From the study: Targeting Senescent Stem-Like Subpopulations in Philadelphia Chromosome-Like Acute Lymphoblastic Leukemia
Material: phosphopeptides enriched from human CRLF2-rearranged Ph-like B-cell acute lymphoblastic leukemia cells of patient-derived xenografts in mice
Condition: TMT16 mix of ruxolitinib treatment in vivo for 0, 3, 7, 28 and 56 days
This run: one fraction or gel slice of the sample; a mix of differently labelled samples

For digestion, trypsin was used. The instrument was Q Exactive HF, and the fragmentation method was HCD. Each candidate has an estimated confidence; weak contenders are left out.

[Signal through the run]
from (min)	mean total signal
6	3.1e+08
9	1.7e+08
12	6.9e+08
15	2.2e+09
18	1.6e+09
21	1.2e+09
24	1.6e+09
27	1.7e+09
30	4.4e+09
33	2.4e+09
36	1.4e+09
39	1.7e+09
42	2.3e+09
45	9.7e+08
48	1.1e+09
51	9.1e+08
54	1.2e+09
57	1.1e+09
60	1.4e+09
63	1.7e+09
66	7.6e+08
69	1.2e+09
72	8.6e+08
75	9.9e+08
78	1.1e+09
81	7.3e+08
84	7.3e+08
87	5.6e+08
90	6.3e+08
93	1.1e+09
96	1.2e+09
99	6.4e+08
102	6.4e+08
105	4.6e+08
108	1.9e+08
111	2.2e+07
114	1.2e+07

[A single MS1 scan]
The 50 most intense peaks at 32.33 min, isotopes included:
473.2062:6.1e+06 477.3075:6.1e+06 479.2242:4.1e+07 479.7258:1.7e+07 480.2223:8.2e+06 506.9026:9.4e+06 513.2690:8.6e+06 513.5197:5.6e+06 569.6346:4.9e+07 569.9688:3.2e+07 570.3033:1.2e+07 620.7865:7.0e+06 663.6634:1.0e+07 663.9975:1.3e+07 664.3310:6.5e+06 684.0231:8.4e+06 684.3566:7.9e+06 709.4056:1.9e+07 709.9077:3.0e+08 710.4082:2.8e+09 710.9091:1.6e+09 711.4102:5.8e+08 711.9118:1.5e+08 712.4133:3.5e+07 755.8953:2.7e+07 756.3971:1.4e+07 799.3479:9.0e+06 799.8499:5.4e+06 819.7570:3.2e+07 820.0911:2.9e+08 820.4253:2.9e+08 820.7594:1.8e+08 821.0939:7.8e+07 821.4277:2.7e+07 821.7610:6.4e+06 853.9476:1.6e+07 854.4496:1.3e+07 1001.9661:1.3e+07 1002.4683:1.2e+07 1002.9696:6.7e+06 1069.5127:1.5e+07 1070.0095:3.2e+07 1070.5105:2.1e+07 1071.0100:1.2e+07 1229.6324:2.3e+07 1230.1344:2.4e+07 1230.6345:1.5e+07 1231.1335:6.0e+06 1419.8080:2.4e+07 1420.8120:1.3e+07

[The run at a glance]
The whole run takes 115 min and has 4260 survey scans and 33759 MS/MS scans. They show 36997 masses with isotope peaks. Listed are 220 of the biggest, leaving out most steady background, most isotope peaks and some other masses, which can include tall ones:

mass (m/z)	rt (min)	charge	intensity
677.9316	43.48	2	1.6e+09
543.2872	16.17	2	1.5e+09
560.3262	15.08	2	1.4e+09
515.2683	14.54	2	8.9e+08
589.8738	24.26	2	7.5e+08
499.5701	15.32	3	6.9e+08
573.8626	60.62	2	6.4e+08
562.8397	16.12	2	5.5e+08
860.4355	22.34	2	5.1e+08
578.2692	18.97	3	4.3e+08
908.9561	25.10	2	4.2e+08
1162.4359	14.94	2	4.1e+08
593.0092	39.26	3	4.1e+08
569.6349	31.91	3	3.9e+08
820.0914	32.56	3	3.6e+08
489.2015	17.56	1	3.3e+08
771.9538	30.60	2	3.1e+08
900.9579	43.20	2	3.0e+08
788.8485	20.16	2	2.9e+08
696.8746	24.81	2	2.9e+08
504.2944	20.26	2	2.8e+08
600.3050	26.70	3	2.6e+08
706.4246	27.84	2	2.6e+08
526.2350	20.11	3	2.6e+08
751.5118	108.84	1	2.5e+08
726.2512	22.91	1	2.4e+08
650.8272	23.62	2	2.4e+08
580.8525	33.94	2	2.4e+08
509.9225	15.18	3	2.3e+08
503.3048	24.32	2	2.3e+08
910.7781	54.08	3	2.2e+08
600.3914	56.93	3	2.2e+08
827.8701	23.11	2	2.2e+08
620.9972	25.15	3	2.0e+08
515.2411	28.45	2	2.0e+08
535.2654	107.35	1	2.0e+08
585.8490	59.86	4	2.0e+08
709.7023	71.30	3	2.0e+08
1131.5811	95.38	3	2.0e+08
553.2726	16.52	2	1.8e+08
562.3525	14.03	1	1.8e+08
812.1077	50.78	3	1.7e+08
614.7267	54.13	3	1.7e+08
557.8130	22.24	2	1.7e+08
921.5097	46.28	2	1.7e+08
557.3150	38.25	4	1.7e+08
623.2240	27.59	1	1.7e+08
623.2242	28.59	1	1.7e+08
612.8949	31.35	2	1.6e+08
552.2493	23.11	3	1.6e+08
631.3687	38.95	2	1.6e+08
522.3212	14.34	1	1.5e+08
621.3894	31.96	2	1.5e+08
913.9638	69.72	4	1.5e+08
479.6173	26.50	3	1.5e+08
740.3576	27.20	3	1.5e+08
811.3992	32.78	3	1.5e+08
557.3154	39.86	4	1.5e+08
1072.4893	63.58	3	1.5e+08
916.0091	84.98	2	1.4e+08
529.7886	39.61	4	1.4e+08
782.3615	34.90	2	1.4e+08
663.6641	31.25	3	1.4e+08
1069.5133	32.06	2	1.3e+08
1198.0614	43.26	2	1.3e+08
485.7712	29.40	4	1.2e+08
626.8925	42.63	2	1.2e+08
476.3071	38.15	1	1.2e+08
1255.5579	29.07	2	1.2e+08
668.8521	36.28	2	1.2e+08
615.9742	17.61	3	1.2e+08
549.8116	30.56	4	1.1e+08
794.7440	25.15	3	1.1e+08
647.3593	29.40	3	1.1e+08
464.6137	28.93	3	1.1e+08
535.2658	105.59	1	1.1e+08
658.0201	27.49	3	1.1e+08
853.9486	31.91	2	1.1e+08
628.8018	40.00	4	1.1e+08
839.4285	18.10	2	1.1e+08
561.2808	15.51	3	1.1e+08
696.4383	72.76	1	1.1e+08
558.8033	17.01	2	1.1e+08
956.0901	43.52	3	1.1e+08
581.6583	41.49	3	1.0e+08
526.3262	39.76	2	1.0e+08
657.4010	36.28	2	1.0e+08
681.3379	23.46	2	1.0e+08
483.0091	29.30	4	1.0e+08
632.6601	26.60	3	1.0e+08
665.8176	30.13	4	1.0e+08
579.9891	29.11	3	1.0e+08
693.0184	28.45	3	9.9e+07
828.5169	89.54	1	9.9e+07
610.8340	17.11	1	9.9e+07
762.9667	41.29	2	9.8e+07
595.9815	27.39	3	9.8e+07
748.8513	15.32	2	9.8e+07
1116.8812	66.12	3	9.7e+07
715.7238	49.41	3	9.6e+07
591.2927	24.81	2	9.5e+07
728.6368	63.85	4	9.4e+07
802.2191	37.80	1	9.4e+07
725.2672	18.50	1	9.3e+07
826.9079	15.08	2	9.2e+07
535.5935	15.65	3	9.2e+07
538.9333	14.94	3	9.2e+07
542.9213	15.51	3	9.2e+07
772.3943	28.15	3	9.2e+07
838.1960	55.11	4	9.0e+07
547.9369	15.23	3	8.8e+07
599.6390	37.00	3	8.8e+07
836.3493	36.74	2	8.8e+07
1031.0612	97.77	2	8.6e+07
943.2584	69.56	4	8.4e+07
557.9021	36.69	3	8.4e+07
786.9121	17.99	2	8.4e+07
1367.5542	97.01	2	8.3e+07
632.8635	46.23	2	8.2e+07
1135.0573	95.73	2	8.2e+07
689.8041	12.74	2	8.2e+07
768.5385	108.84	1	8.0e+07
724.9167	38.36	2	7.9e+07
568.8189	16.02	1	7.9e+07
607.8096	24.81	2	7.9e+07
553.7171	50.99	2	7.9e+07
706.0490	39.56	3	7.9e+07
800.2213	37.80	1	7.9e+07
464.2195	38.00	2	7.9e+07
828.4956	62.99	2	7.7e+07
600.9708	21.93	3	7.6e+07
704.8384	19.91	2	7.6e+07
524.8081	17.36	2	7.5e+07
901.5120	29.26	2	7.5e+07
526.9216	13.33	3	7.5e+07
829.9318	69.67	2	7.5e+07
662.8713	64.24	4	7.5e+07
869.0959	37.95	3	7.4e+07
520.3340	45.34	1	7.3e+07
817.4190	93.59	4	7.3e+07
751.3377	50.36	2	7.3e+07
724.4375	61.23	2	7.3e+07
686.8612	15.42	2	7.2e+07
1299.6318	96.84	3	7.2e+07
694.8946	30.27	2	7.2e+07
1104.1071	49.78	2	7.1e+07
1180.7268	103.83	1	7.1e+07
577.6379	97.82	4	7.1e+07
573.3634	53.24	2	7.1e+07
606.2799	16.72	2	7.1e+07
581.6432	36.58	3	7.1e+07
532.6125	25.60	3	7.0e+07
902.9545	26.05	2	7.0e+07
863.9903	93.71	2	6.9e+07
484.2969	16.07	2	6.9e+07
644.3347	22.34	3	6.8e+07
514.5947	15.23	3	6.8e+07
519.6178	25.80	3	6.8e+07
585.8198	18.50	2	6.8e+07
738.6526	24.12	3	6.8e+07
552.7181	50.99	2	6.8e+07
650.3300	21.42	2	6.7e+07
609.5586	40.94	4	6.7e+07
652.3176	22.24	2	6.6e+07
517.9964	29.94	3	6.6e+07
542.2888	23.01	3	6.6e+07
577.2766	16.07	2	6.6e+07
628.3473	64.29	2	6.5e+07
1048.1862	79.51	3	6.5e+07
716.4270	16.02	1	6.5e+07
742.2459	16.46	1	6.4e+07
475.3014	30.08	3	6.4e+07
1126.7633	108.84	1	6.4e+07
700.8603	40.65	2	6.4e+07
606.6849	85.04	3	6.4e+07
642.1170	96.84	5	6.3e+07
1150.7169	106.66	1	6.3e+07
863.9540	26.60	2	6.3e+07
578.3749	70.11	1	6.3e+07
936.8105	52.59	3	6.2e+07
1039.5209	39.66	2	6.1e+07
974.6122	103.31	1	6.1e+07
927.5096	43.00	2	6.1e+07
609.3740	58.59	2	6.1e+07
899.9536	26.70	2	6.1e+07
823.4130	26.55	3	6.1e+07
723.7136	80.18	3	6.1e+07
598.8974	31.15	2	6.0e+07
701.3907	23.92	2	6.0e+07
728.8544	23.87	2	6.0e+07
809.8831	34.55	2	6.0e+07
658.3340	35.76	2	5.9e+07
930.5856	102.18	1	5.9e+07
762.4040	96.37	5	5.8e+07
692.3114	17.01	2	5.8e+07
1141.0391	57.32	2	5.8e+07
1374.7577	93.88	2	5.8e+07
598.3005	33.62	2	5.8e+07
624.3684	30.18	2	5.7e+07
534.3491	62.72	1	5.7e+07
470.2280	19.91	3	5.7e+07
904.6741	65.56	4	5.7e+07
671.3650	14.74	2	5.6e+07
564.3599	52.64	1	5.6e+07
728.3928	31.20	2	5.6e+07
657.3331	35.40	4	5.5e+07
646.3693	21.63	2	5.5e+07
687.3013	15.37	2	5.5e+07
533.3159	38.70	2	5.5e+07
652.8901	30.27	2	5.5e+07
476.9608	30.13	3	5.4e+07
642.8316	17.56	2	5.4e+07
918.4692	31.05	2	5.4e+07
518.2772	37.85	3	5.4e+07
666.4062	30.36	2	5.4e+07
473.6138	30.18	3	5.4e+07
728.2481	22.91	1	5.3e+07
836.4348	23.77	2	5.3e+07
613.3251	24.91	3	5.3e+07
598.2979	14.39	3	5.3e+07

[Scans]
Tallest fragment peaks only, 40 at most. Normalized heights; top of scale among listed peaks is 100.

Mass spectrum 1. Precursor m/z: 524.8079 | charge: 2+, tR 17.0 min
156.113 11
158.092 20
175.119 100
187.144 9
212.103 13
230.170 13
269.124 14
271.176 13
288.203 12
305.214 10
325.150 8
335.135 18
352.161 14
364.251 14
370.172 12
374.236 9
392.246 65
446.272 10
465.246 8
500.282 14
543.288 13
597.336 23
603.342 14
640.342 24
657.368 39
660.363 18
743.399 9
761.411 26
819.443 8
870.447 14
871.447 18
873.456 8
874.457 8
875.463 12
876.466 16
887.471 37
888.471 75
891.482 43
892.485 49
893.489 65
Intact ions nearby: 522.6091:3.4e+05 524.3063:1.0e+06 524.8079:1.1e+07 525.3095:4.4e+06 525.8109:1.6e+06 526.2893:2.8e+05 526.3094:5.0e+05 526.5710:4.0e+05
Candidate: [TMTpro]-SPNGTIR
Match probability: 98%
Marked peaks:
158.09 → y1-NH3
175.12 → y1
212.10 → internal-PN
269.12 → internal-PNG
271.18 → y2-NH3
288.20 → y2
305.21 → intact tag
364.25 → a1
370.17 → internal-PNGT
392.25 → b1
446.27 → y4
543.29 → y5-NH3
603.34 → b3
640.34 → y6-NH3
657.37 → y6
660.36 → b4
743.40 → b5-H2O
761.41 → b5

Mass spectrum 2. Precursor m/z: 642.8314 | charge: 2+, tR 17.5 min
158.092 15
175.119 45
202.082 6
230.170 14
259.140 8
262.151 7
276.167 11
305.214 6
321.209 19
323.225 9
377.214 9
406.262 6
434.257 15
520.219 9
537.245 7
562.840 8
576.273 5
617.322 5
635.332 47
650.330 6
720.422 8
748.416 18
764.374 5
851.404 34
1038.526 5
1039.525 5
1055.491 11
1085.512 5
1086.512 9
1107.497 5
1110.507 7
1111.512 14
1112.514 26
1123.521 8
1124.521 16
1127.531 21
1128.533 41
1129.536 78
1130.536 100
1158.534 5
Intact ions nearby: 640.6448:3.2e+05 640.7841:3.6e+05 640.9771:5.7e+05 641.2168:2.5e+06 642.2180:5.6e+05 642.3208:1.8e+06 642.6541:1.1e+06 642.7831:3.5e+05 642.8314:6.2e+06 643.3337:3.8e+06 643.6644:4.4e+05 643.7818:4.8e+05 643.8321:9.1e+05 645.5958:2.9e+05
Candidate: [TMTpro]-ESNIC[Carbamidomethyl]TTR
Match probability: 99%
Marked peaks:
158.09 → y1-NH3
175.12 → y1
259.14 → y2-NH3
276.17 → y2
305.21 → intact tag
377.21 → y3
406.26 → a1
434.26 → b1
520.22 → y4-NH3
537.25 → y4
617.32 → b3-H2O
635.33 → b3
650.33 → y5
720.42 → a4
748.42 → b4
764.37 → y6
851.40 → y7

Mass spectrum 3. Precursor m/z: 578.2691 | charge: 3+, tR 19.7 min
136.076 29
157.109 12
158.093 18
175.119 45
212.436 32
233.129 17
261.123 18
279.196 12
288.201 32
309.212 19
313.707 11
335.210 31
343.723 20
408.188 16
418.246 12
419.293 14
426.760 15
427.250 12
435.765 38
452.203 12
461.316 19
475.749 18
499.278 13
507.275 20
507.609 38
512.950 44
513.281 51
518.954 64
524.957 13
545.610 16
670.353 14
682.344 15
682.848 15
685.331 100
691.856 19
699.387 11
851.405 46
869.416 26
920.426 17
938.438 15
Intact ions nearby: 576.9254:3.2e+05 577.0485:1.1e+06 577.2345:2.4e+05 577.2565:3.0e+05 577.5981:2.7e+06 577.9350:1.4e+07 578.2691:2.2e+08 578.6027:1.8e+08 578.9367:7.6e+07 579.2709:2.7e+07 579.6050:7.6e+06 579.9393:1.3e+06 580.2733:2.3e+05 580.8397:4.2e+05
Candidate: [TMTpro]-RRS[Phospho]PS[Phospho]PYYSR
Match probability: 99%
Marked peaks:
136.08 → imm(Y)
157.11 → y1-H2O
158.09 → y1-NH3
175.12 → y1
309.21 → b2^2
343.72 → b3-H3PO4^2
408.19 → y3-NH3
461.32 → b1
475.75 → b5-H3PO4^2
545.61 → precursor-H3PO4^3
685.33 → y5
851.41 → y7-H3PO4

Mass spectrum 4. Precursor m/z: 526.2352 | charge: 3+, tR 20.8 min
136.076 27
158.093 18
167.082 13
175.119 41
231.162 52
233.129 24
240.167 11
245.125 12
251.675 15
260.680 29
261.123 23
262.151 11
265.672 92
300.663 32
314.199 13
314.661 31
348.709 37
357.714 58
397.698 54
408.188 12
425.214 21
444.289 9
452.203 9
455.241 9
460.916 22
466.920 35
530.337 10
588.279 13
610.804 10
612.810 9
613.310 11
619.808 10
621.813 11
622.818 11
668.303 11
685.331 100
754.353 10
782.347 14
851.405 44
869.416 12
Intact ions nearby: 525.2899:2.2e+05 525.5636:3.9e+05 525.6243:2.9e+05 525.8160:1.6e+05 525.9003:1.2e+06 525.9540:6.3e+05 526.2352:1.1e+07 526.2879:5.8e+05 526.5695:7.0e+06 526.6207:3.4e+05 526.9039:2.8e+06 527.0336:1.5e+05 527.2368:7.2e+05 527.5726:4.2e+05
Compared with scan 3, this peptide measures about 156.10 Da lighter. The peaks in common include that scan's y1 and y5. Moved by the same mass, divided by the ion's charge: scan 3's b2^2 to 231.16 (b1^2 here).
Candidate: [TMTpro]-RS[Phospho]PS[Phospho]PYYSR
Match probability: 99%
Marked peaks:
136.08 → imm(Y)
158.09 → y1-NH3
175.12 → y1
231.16 → b1^2
233.13 → internal-PY-CO
245.13 → y2-NH3
261.12 → internal-PY
262.15 → y2
265.67 → b2-H3PO4^2
314.20 → b3-H3PO4^2
314.66 → b2^2
397.70 → b4-H3PO4^2
408.19 → y3-NH3
425.21 → y3
530.34 → b2-H3PO4
588.28 → y4
668.30 → y5-NH3
685.33 → y5
754.35 → y6-H3PO4
851.41 → y7-H3PO4

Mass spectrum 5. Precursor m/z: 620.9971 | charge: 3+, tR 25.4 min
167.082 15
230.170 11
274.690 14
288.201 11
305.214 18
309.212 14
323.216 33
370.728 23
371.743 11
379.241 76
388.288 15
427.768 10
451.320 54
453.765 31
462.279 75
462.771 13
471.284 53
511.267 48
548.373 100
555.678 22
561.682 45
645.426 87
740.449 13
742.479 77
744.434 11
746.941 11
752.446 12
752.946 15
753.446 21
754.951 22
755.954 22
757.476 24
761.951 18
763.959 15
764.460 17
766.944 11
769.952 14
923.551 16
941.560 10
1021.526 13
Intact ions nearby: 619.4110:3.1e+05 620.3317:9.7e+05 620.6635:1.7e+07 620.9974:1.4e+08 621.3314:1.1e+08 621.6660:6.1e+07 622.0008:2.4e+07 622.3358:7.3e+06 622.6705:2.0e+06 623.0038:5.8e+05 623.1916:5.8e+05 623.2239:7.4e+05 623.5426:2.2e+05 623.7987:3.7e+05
Candidate: [TMTpro]-RRAS[Phospho]PS[Phospho]PPPK[TMTpro]
Match probability: 99%
Marked peaks:
274.69 → y2^2
305.21 → intact tag
309.21 → b2^2
323.22 → y3^2
371.74 → y4^2
379.24 → b4-H3PO4^2
427.77 → b5-H3PO4^2
451.32 → y1
511.27 → b6-H3PO4^2
548.37 → y2
645.43 → y3
742.48 → y4
757.48 → b4-H3PO4
1021.53 → b6-H3PO4

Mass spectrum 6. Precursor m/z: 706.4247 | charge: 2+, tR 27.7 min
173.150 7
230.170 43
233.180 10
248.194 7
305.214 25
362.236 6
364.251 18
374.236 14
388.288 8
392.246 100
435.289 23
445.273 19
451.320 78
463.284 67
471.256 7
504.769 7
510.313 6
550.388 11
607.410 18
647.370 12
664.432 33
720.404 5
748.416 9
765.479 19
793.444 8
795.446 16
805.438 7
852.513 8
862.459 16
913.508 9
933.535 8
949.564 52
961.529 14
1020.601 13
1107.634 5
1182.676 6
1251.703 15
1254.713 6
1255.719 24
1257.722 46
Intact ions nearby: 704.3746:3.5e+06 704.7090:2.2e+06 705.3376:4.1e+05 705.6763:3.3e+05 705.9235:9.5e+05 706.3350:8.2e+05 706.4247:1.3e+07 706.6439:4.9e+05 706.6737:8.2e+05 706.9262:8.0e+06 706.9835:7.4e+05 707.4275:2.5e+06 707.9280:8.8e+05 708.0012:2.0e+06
Candidate: [TMTpro]-SAPSTGGVK[TMTpro]
Match probability: 99%
Marked peaks:
305.21 → intact tag
364.25 → a1
374.24 → y5-H2O^2
392.25 → b1
435.29 → a2
445.27 → b2-H2O
451.32 → y1
463.28 → b2
550.39 → y2
607.41 → y3
647.37 → b4
664.43 → y4
748.42 → b5
765.48 → y5
805.44 → b6
852.51 → y6
862.46 → b7
933.54 → a8
949.56 → y7
961.53 → b8
1020.60 → y8

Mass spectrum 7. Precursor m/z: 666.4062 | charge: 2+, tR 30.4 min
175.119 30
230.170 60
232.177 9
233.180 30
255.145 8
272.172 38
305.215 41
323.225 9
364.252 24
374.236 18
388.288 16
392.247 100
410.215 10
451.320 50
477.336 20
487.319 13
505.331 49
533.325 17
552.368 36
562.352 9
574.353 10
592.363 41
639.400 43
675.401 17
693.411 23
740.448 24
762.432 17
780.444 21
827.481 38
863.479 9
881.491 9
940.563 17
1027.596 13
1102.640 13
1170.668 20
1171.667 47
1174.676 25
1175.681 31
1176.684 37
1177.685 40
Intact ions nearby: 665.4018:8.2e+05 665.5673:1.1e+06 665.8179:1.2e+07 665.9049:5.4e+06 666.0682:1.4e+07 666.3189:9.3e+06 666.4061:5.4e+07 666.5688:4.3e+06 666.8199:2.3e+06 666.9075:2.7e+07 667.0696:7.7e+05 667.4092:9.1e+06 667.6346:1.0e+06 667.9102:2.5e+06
Candidate: [TMTpro]-SISTSTK[TMTpro]
Match probability: 99%
Marked peaks:
305.22 → intact tag
364.25 → a1
392.25 → b1
451.32 → y1
477.34 → a2
487.32 → b2-H2O
505.33 → b2
552.37 → y2
574.35 → b3-H2O
592.36 → b3
639.40 → y3
675.40 → b4-H2O
693.41 → b4
740.45 → y4
762.43 → b5-H2O
780.44 → b5
827.48 → y5
863.48 → b6-H2O
881.49 → b6
940.56 → y6

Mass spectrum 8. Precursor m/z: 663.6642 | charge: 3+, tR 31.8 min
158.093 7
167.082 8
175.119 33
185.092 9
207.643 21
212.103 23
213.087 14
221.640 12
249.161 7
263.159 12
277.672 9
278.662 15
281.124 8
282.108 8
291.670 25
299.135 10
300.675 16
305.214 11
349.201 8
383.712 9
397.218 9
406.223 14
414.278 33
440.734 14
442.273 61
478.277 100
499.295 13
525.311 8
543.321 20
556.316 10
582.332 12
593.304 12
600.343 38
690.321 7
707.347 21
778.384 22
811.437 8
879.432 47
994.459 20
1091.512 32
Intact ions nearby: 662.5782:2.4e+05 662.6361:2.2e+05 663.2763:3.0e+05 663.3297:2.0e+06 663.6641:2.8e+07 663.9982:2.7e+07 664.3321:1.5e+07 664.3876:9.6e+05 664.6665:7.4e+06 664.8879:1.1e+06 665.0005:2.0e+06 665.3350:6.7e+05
Candidate: [TMTpro]-HTGPNSPDTANDGFVR
Match probability: 99%
Marked peaks:
158.09 → y1-NH3
167.08 → internal-SP-H2O
175.12 → y1
185.09 → internal-SP
212.10 → internal-PN
213.09 → internal-PD
221.64 → b1^2
263.16 → b2-H2O^2
281.12 → internal-PNS-H2O
291.67 → b3-H2O^2
299.14 → internal-PNS
300.68 → b3^2
305.21 → intact tag
349.20 → b4^2
397.22 → b5-H2O^2
406.22 → b5^2
414.28 → a1
440.73 → b6-H2O^2
442.27 → b1
478.28 → y4
525.31 → b2-H2O
543.32 → b2
582.33 → b3-H2O
593.30 → y5
600.34 → b3
690.32 → y6-NH3
707.35 → y6
778.38 → y7
811.44 → b5
879.43 → y8
994.46 → y9
1091.51 → y10

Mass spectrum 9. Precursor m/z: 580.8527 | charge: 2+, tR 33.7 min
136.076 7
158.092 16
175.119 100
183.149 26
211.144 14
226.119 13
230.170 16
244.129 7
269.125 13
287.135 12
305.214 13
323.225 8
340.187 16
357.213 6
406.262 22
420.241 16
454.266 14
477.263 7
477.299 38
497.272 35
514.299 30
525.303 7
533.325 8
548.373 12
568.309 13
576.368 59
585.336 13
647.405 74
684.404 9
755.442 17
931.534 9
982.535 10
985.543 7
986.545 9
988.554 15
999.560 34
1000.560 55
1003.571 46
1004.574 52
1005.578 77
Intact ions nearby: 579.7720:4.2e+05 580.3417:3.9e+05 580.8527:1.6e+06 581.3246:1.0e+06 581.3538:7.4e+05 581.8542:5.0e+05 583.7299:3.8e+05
Candidate: [TMTpro]-TAVAPIER
Match probability: 99%
Marked peaks:
158.09 → y1-NH3
175.12 → y1
183.15 → internal-PI-CO
211.14 → internal-PI
287.14 → y2-NH3
305.21 → intact tag
340.19 → internal-PIE
406.26 → b1
477.30 → b2
497.27 → y4-NH3
514.30 → y4
548.37 → a3
568.31 → y5-NH3
576.37 → b3
585.34 → y5
647.41 → b4
684.40 → y6
755.44 → y7

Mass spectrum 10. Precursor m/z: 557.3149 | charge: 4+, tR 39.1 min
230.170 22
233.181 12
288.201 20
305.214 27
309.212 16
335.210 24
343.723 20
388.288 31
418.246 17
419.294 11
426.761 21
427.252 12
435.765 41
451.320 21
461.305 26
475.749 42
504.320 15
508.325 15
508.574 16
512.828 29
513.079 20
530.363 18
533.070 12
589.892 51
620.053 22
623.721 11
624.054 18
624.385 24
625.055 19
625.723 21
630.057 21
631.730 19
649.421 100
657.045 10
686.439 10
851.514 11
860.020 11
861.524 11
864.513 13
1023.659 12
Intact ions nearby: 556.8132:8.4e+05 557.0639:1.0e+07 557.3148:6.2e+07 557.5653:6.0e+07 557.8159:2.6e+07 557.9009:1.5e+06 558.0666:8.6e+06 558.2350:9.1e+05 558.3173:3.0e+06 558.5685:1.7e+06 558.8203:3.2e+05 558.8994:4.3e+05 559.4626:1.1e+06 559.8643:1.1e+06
Candidate: [TMTpro]-RRS[Phospho]PS[Phospho]PK[TMTpro]PTK[TMTpro]
Match probability: 99%
Marked peaks:
305.21 → intact tag
309.21 → b2^2
343.72 → b3-H3PO4^2
451.32 → y1
475.75 → b5-H3PO4^2
589.89 → y5^2
649.42 → y3
686.44 → b3-H3PO4

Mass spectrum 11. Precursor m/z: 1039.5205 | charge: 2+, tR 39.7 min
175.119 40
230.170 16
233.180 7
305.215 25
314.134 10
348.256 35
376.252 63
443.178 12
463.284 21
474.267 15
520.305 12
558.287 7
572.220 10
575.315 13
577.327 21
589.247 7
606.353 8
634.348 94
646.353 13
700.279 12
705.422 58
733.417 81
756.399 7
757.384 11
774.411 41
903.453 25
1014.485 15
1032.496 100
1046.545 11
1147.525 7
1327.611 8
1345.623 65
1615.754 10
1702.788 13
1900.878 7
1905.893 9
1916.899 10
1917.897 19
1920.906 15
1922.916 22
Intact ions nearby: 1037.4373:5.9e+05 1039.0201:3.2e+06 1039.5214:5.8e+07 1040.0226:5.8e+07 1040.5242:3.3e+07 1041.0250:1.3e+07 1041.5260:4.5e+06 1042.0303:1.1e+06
Candidate: [TMTpro]-ASGGGVPTDEEQATGLER
Match probability: 99%
Marked peaks:
175.12 → y1
305.22 → intact tag
314.13 → internal-PTD
348.26 → a1
376.25 → b1
443.18 → internal-PTDE
463.28 → b2
474.27 → y4
520.31 → b3
558.29 → y5-NH3
572.22 → internal-PTDEE
575.32 → y5
577.33 → b4
606.35 → a5
634.35 → b5
646.35 → y6
700.28 → internal-PTDEEQ
705.42 → a6
733.42 → b6
756.40 → y7-H2O
757.38 → y7-NH3
774.41 → y7
903.45 → y8
1014.49 → y9-H2O
1032.50 → y9
1046.55 → b9
1147.53 → y10
1327.61 → y12-H2O
1345.62 → y12
1615.75 → y16
1702.79 → y17

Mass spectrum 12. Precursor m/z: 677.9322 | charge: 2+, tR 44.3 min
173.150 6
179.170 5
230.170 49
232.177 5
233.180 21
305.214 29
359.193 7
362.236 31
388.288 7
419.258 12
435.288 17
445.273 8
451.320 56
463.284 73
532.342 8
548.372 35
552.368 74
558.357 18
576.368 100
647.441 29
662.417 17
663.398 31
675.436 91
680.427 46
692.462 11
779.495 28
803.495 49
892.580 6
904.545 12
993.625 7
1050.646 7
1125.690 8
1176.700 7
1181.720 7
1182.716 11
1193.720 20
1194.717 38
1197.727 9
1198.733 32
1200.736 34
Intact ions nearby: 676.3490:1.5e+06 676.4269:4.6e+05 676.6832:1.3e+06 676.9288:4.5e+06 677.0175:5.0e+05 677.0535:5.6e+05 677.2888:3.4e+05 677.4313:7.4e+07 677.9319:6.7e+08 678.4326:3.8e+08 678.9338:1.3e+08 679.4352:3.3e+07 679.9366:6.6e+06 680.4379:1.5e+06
Candidate: [TMTpro]-GTLVQTK[TMTpro]
Match probability: 99%
Marked peaks:
305.21 → intact tag
362.24 → b1
435.29 → a2
445.27 → b2-H2O
451.32 → y1
463.28 → b2
548.37 → a3
552.37 → y2
558.36 → b3-H2O
576.37 → b3
647.44 → a4
662.42 → y3-H2O
663.40 → y3-NH3
675.44 → b4
680.43 → y3
779.50 → y4
803.50 → b5
892.58 → y5
904.55 → b6
993.63 → y6

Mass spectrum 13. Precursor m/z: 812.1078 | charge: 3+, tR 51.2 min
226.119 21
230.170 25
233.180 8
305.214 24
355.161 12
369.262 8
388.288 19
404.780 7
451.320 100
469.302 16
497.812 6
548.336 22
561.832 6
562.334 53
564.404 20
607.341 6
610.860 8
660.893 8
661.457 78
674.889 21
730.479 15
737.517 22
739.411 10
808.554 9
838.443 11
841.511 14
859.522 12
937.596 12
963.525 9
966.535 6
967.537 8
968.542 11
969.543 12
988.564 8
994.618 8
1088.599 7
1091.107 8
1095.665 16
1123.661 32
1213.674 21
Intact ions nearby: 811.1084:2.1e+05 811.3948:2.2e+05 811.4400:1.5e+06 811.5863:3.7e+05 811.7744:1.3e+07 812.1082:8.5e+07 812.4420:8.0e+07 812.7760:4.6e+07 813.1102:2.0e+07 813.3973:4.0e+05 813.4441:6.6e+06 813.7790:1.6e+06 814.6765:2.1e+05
Candidate: [TMTpro]-K[TMTpro]AEGEPQEES[Phospho]PLK[TMTpro]
Match probability: 99%
Marked peaks:
226.12 → internal-PQ
305.21 → intact tag
355.16 → internal-EPQ
369.26 → b1^2
404.78 → b2^2
451.32 → y1
469.30 → b3^2
497.81 → b4^2
562.33 → b5^2
564.40 → y2
607.34 → y8-H3PO4^2
610.86 → b6^2
661.46 → y3
674.89 → b7^2
730.48 → y4-H3PO4
737.52 → b1
739.41 → b8^2
808.55 → b2
838.44 → b10-H3PO4^2
859.52 → y5-H3PO4
937.60 → b3
988.56 → y6-H3PO4
994.62 → b4
1095.67 → a5
1123.66 → b5
1213.67 → y8-H3PO4

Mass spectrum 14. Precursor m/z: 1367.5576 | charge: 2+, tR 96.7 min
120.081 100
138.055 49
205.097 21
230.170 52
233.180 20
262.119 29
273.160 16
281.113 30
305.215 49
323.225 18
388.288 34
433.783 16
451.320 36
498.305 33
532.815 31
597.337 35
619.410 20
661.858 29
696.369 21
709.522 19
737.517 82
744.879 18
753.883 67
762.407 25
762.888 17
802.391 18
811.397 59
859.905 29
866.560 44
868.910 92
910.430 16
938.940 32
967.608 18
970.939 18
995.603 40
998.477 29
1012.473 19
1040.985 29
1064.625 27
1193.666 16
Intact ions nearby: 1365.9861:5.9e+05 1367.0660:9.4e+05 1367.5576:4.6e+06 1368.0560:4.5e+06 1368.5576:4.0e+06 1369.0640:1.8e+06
Candidate: [TMTpro]-K[TMTpro]EES[Phospho]EES[Phospho]DDDM[Oxidation]GFGLFD
Match probability: 90%
Marked peaks:
120.08 → imm(F)
262.12 → internal-GFG
281.11 → y2
305.22 → intact tag
709.52 → a1
737.52 → b1
866.56 → b2
967.61 → a3
995.60 → b3
1064.63 → b4-H3PO4
1193.67 → b5-H3PO4

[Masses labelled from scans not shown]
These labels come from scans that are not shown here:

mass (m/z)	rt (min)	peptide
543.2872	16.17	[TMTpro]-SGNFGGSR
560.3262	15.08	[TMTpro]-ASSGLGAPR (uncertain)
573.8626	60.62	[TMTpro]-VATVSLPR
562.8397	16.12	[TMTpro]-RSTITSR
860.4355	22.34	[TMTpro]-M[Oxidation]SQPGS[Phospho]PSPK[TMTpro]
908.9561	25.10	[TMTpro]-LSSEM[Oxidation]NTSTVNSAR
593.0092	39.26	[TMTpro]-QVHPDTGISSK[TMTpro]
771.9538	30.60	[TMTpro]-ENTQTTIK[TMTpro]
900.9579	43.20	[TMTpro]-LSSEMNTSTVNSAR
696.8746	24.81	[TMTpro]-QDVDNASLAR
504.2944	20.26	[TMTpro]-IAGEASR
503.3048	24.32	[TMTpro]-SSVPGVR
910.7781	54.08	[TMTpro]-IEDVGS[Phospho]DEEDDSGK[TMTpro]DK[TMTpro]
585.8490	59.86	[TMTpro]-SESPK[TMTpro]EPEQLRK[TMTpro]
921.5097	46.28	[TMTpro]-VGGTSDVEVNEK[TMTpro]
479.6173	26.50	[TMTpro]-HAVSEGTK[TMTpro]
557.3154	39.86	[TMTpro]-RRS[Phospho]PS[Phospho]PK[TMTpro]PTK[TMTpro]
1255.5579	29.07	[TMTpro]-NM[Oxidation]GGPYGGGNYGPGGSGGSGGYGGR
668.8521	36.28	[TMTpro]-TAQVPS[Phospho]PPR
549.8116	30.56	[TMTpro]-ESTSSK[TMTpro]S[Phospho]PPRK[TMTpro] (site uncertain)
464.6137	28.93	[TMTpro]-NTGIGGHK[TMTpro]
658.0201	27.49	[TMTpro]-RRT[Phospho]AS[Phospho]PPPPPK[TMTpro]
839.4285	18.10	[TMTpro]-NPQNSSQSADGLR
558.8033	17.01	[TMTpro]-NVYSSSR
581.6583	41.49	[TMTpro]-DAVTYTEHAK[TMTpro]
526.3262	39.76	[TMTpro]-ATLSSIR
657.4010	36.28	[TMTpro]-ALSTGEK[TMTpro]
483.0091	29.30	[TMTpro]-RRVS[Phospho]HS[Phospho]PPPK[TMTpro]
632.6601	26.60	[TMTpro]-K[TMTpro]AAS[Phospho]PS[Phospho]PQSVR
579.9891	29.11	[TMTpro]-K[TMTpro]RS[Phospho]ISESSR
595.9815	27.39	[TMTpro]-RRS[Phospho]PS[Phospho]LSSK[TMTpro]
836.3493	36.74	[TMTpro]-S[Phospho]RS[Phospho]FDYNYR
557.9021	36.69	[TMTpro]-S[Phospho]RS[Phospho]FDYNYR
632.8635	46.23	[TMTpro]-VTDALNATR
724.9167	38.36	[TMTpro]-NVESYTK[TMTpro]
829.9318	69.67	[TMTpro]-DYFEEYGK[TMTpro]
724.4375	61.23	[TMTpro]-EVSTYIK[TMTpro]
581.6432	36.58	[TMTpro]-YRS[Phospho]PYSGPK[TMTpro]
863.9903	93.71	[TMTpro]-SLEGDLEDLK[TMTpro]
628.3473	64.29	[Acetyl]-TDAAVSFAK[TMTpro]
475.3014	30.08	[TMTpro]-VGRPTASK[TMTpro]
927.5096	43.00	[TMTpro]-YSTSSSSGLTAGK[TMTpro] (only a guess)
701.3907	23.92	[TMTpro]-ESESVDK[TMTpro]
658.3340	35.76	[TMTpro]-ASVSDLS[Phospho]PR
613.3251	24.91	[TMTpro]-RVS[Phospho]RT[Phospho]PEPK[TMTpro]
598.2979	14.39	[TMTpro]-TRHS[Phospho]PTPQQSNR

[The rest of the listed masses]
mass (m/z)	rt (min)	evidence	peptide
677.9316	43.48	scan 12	[TMTpro]-GTLVQTK[TMTpro]
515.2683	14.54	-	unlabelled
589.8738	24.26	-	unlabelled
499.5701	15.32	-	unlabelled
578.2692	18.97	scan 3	[TMTpro]-RRS[Phospho]PS[Phospho]PYYSR
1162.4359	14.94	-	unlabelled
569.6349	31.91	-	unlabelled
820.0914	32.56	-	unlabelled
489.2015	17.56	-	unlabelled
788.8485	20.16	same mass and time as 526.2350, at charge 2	[TMTpro]-RS[Phospho]PS[Phospho]PYYSR
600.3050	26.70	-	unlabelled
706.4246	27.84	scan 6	[TMTpro]-SAPSTGGVK[TMTpro]
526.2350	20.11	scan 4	[TMTpro]-RS[Phospho]PS[Phospho]PYYSR
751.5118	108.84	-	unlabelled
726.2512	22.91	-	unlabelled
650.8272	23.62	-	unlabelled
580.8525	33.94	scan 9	[TMTpro]-TAVAPIER
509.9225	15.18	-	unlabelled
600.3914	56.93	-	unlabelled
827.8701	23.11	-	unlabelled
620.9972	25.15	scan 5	[TMTpro]-RRAS[Phospho]PS[Phospho]PPPK[TMTpro]
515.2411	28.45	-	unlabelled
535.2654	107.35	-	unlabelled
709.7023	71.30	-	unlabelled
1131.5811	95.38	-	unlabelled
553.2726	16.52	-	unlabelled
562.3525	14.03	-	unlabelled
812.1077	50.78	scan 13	[TMTpro]-K[TMTpro]AEGEPQEES[Phospho]PLK[TMTpro]
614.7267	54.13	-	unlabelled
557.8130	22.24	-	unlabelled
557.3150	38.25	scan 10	[TMTpro]-RRS[Phospho]PS[Phospho]PK[TMTpro]PTK[TMTpro]
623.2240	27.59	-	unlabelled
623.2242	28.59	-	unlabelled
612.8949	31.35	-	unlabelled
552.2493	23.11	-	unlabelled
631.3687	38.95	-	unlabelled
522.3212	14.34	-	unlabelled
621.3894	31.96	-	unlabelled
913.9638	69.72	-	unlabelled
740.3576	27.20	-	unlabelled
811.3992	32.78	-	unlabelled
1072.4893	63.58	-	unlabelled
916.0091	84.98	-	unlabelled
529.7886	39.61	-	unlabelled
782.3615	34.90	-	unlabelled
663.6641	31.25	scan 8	[TMTpro]-HTGPNSPDTANDGFVR
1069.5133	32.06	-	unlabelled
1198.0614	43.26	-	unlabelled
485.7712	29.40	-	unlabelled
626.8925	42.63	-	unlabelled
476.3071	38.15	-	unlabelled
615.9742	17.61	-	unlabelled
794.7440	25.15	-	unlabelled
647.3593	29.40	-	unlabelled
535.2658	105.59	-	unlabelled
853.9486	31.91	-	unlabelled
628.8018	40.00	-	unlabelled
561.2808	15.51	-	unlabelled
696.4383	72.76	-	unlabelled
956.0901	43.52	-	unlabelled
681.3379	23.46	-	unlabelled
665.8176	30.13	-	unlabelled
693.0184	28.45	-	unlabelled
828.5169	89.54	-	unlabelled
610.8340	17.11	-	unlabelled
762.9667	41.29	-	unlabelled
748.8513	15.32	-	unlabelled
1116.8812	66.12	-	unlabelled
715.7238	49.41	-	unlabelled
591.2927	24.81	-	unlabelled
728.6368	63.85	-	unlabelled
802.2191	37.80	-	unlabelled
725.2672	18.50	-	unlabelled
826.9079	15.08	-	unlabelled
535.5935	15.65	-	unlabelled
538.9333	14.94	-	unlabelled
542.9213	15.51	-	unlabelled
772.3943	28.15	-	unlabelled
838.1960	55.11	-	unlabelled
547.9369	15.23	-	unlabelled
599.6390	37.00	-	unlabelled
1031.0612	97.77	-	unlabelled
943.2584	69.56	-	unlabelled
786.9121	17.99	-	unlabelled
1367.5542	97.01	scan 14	[TMTpro]-K[TMTpro]EES[Phospho]EES[Phospho]DDDM[Oxidation]GFGLFD
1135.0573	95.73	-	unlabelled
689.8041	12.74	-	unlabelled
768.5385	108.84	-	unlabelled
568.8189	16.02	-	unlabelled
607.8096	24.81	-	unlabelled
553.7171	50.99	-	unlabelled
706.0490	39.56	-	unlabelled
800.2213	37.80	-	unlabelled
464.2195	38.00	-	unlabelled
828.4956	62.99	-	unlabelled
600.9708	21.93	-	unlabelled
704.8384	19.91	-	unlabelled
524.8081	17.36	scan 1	[TMTpro]-SPNGTIR
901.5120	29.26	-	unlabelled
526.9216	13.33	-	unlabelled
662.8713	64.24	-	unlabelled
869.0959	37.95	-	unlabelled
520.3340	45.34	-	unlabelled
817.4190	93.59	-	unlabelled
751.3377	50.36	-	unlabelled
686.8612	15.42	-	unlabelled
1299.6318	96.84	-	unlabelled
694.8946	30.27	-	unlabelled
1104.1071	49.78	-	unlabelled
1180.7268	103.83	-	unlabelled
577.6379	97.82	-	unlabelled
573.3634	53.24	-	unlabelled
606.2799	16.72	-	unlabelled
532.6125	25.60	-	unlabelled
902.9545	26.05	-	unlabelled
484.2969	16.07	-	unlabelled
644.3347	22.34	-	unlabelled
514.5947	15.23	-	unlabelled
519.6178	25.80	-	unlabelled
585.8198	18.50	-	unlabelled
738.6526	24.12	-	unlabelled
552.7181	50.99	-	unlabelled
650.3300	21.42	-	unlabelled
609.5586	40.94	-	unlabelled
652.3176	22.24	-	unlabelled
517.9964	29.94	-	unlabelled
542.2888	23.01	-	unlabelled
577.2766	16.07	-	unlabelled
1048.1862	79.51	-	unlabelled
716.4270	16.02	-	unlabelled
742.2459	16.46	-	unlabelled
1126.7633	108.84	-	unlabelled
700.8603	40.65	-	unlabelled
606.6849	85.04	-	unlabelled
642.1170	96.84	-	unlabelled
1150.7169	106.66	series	probably an ethoxylated polymer, one of a series with steps of C2H4O
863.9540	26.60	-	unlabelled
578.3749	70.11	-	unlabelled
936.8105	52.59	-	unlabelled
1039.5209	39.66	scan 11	[TMTpro]-ASGGGVPTDEEQATGLER
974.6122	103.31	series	probably an ethoxylated polymer, one of a series with steps of C2H4O
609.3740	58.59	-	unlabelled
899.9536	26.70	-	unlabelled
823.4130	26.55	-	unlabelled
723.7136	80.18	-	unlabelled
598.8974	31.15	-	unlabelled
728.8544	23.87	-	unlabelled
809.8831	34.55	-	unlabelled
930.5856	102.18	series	probably an ethoxylated polymer, one of a series with steps of C2H4O
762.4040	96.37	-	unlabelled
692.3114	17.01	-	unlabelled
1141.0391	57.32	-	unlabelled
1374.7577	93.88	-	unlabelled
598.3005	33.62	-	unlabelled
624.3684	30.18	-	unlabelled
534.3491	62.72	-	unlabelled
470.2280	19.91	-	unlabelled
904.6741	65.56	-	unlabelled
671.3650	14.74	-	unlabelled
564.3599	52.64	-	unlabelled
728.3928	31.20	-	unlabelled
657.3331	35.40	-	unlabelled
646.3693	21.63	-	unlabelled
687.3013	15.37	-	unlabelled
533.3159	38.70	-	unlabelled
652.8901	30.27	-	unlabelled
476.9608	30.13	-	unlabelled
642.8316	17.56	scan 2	[TMTpro]-ESNIC[Carbamidomethyl]TTR
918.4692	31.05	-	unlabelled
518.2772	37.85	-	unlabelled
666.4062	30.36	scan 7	[TMTpro]-SISTSTK[TMTpro]
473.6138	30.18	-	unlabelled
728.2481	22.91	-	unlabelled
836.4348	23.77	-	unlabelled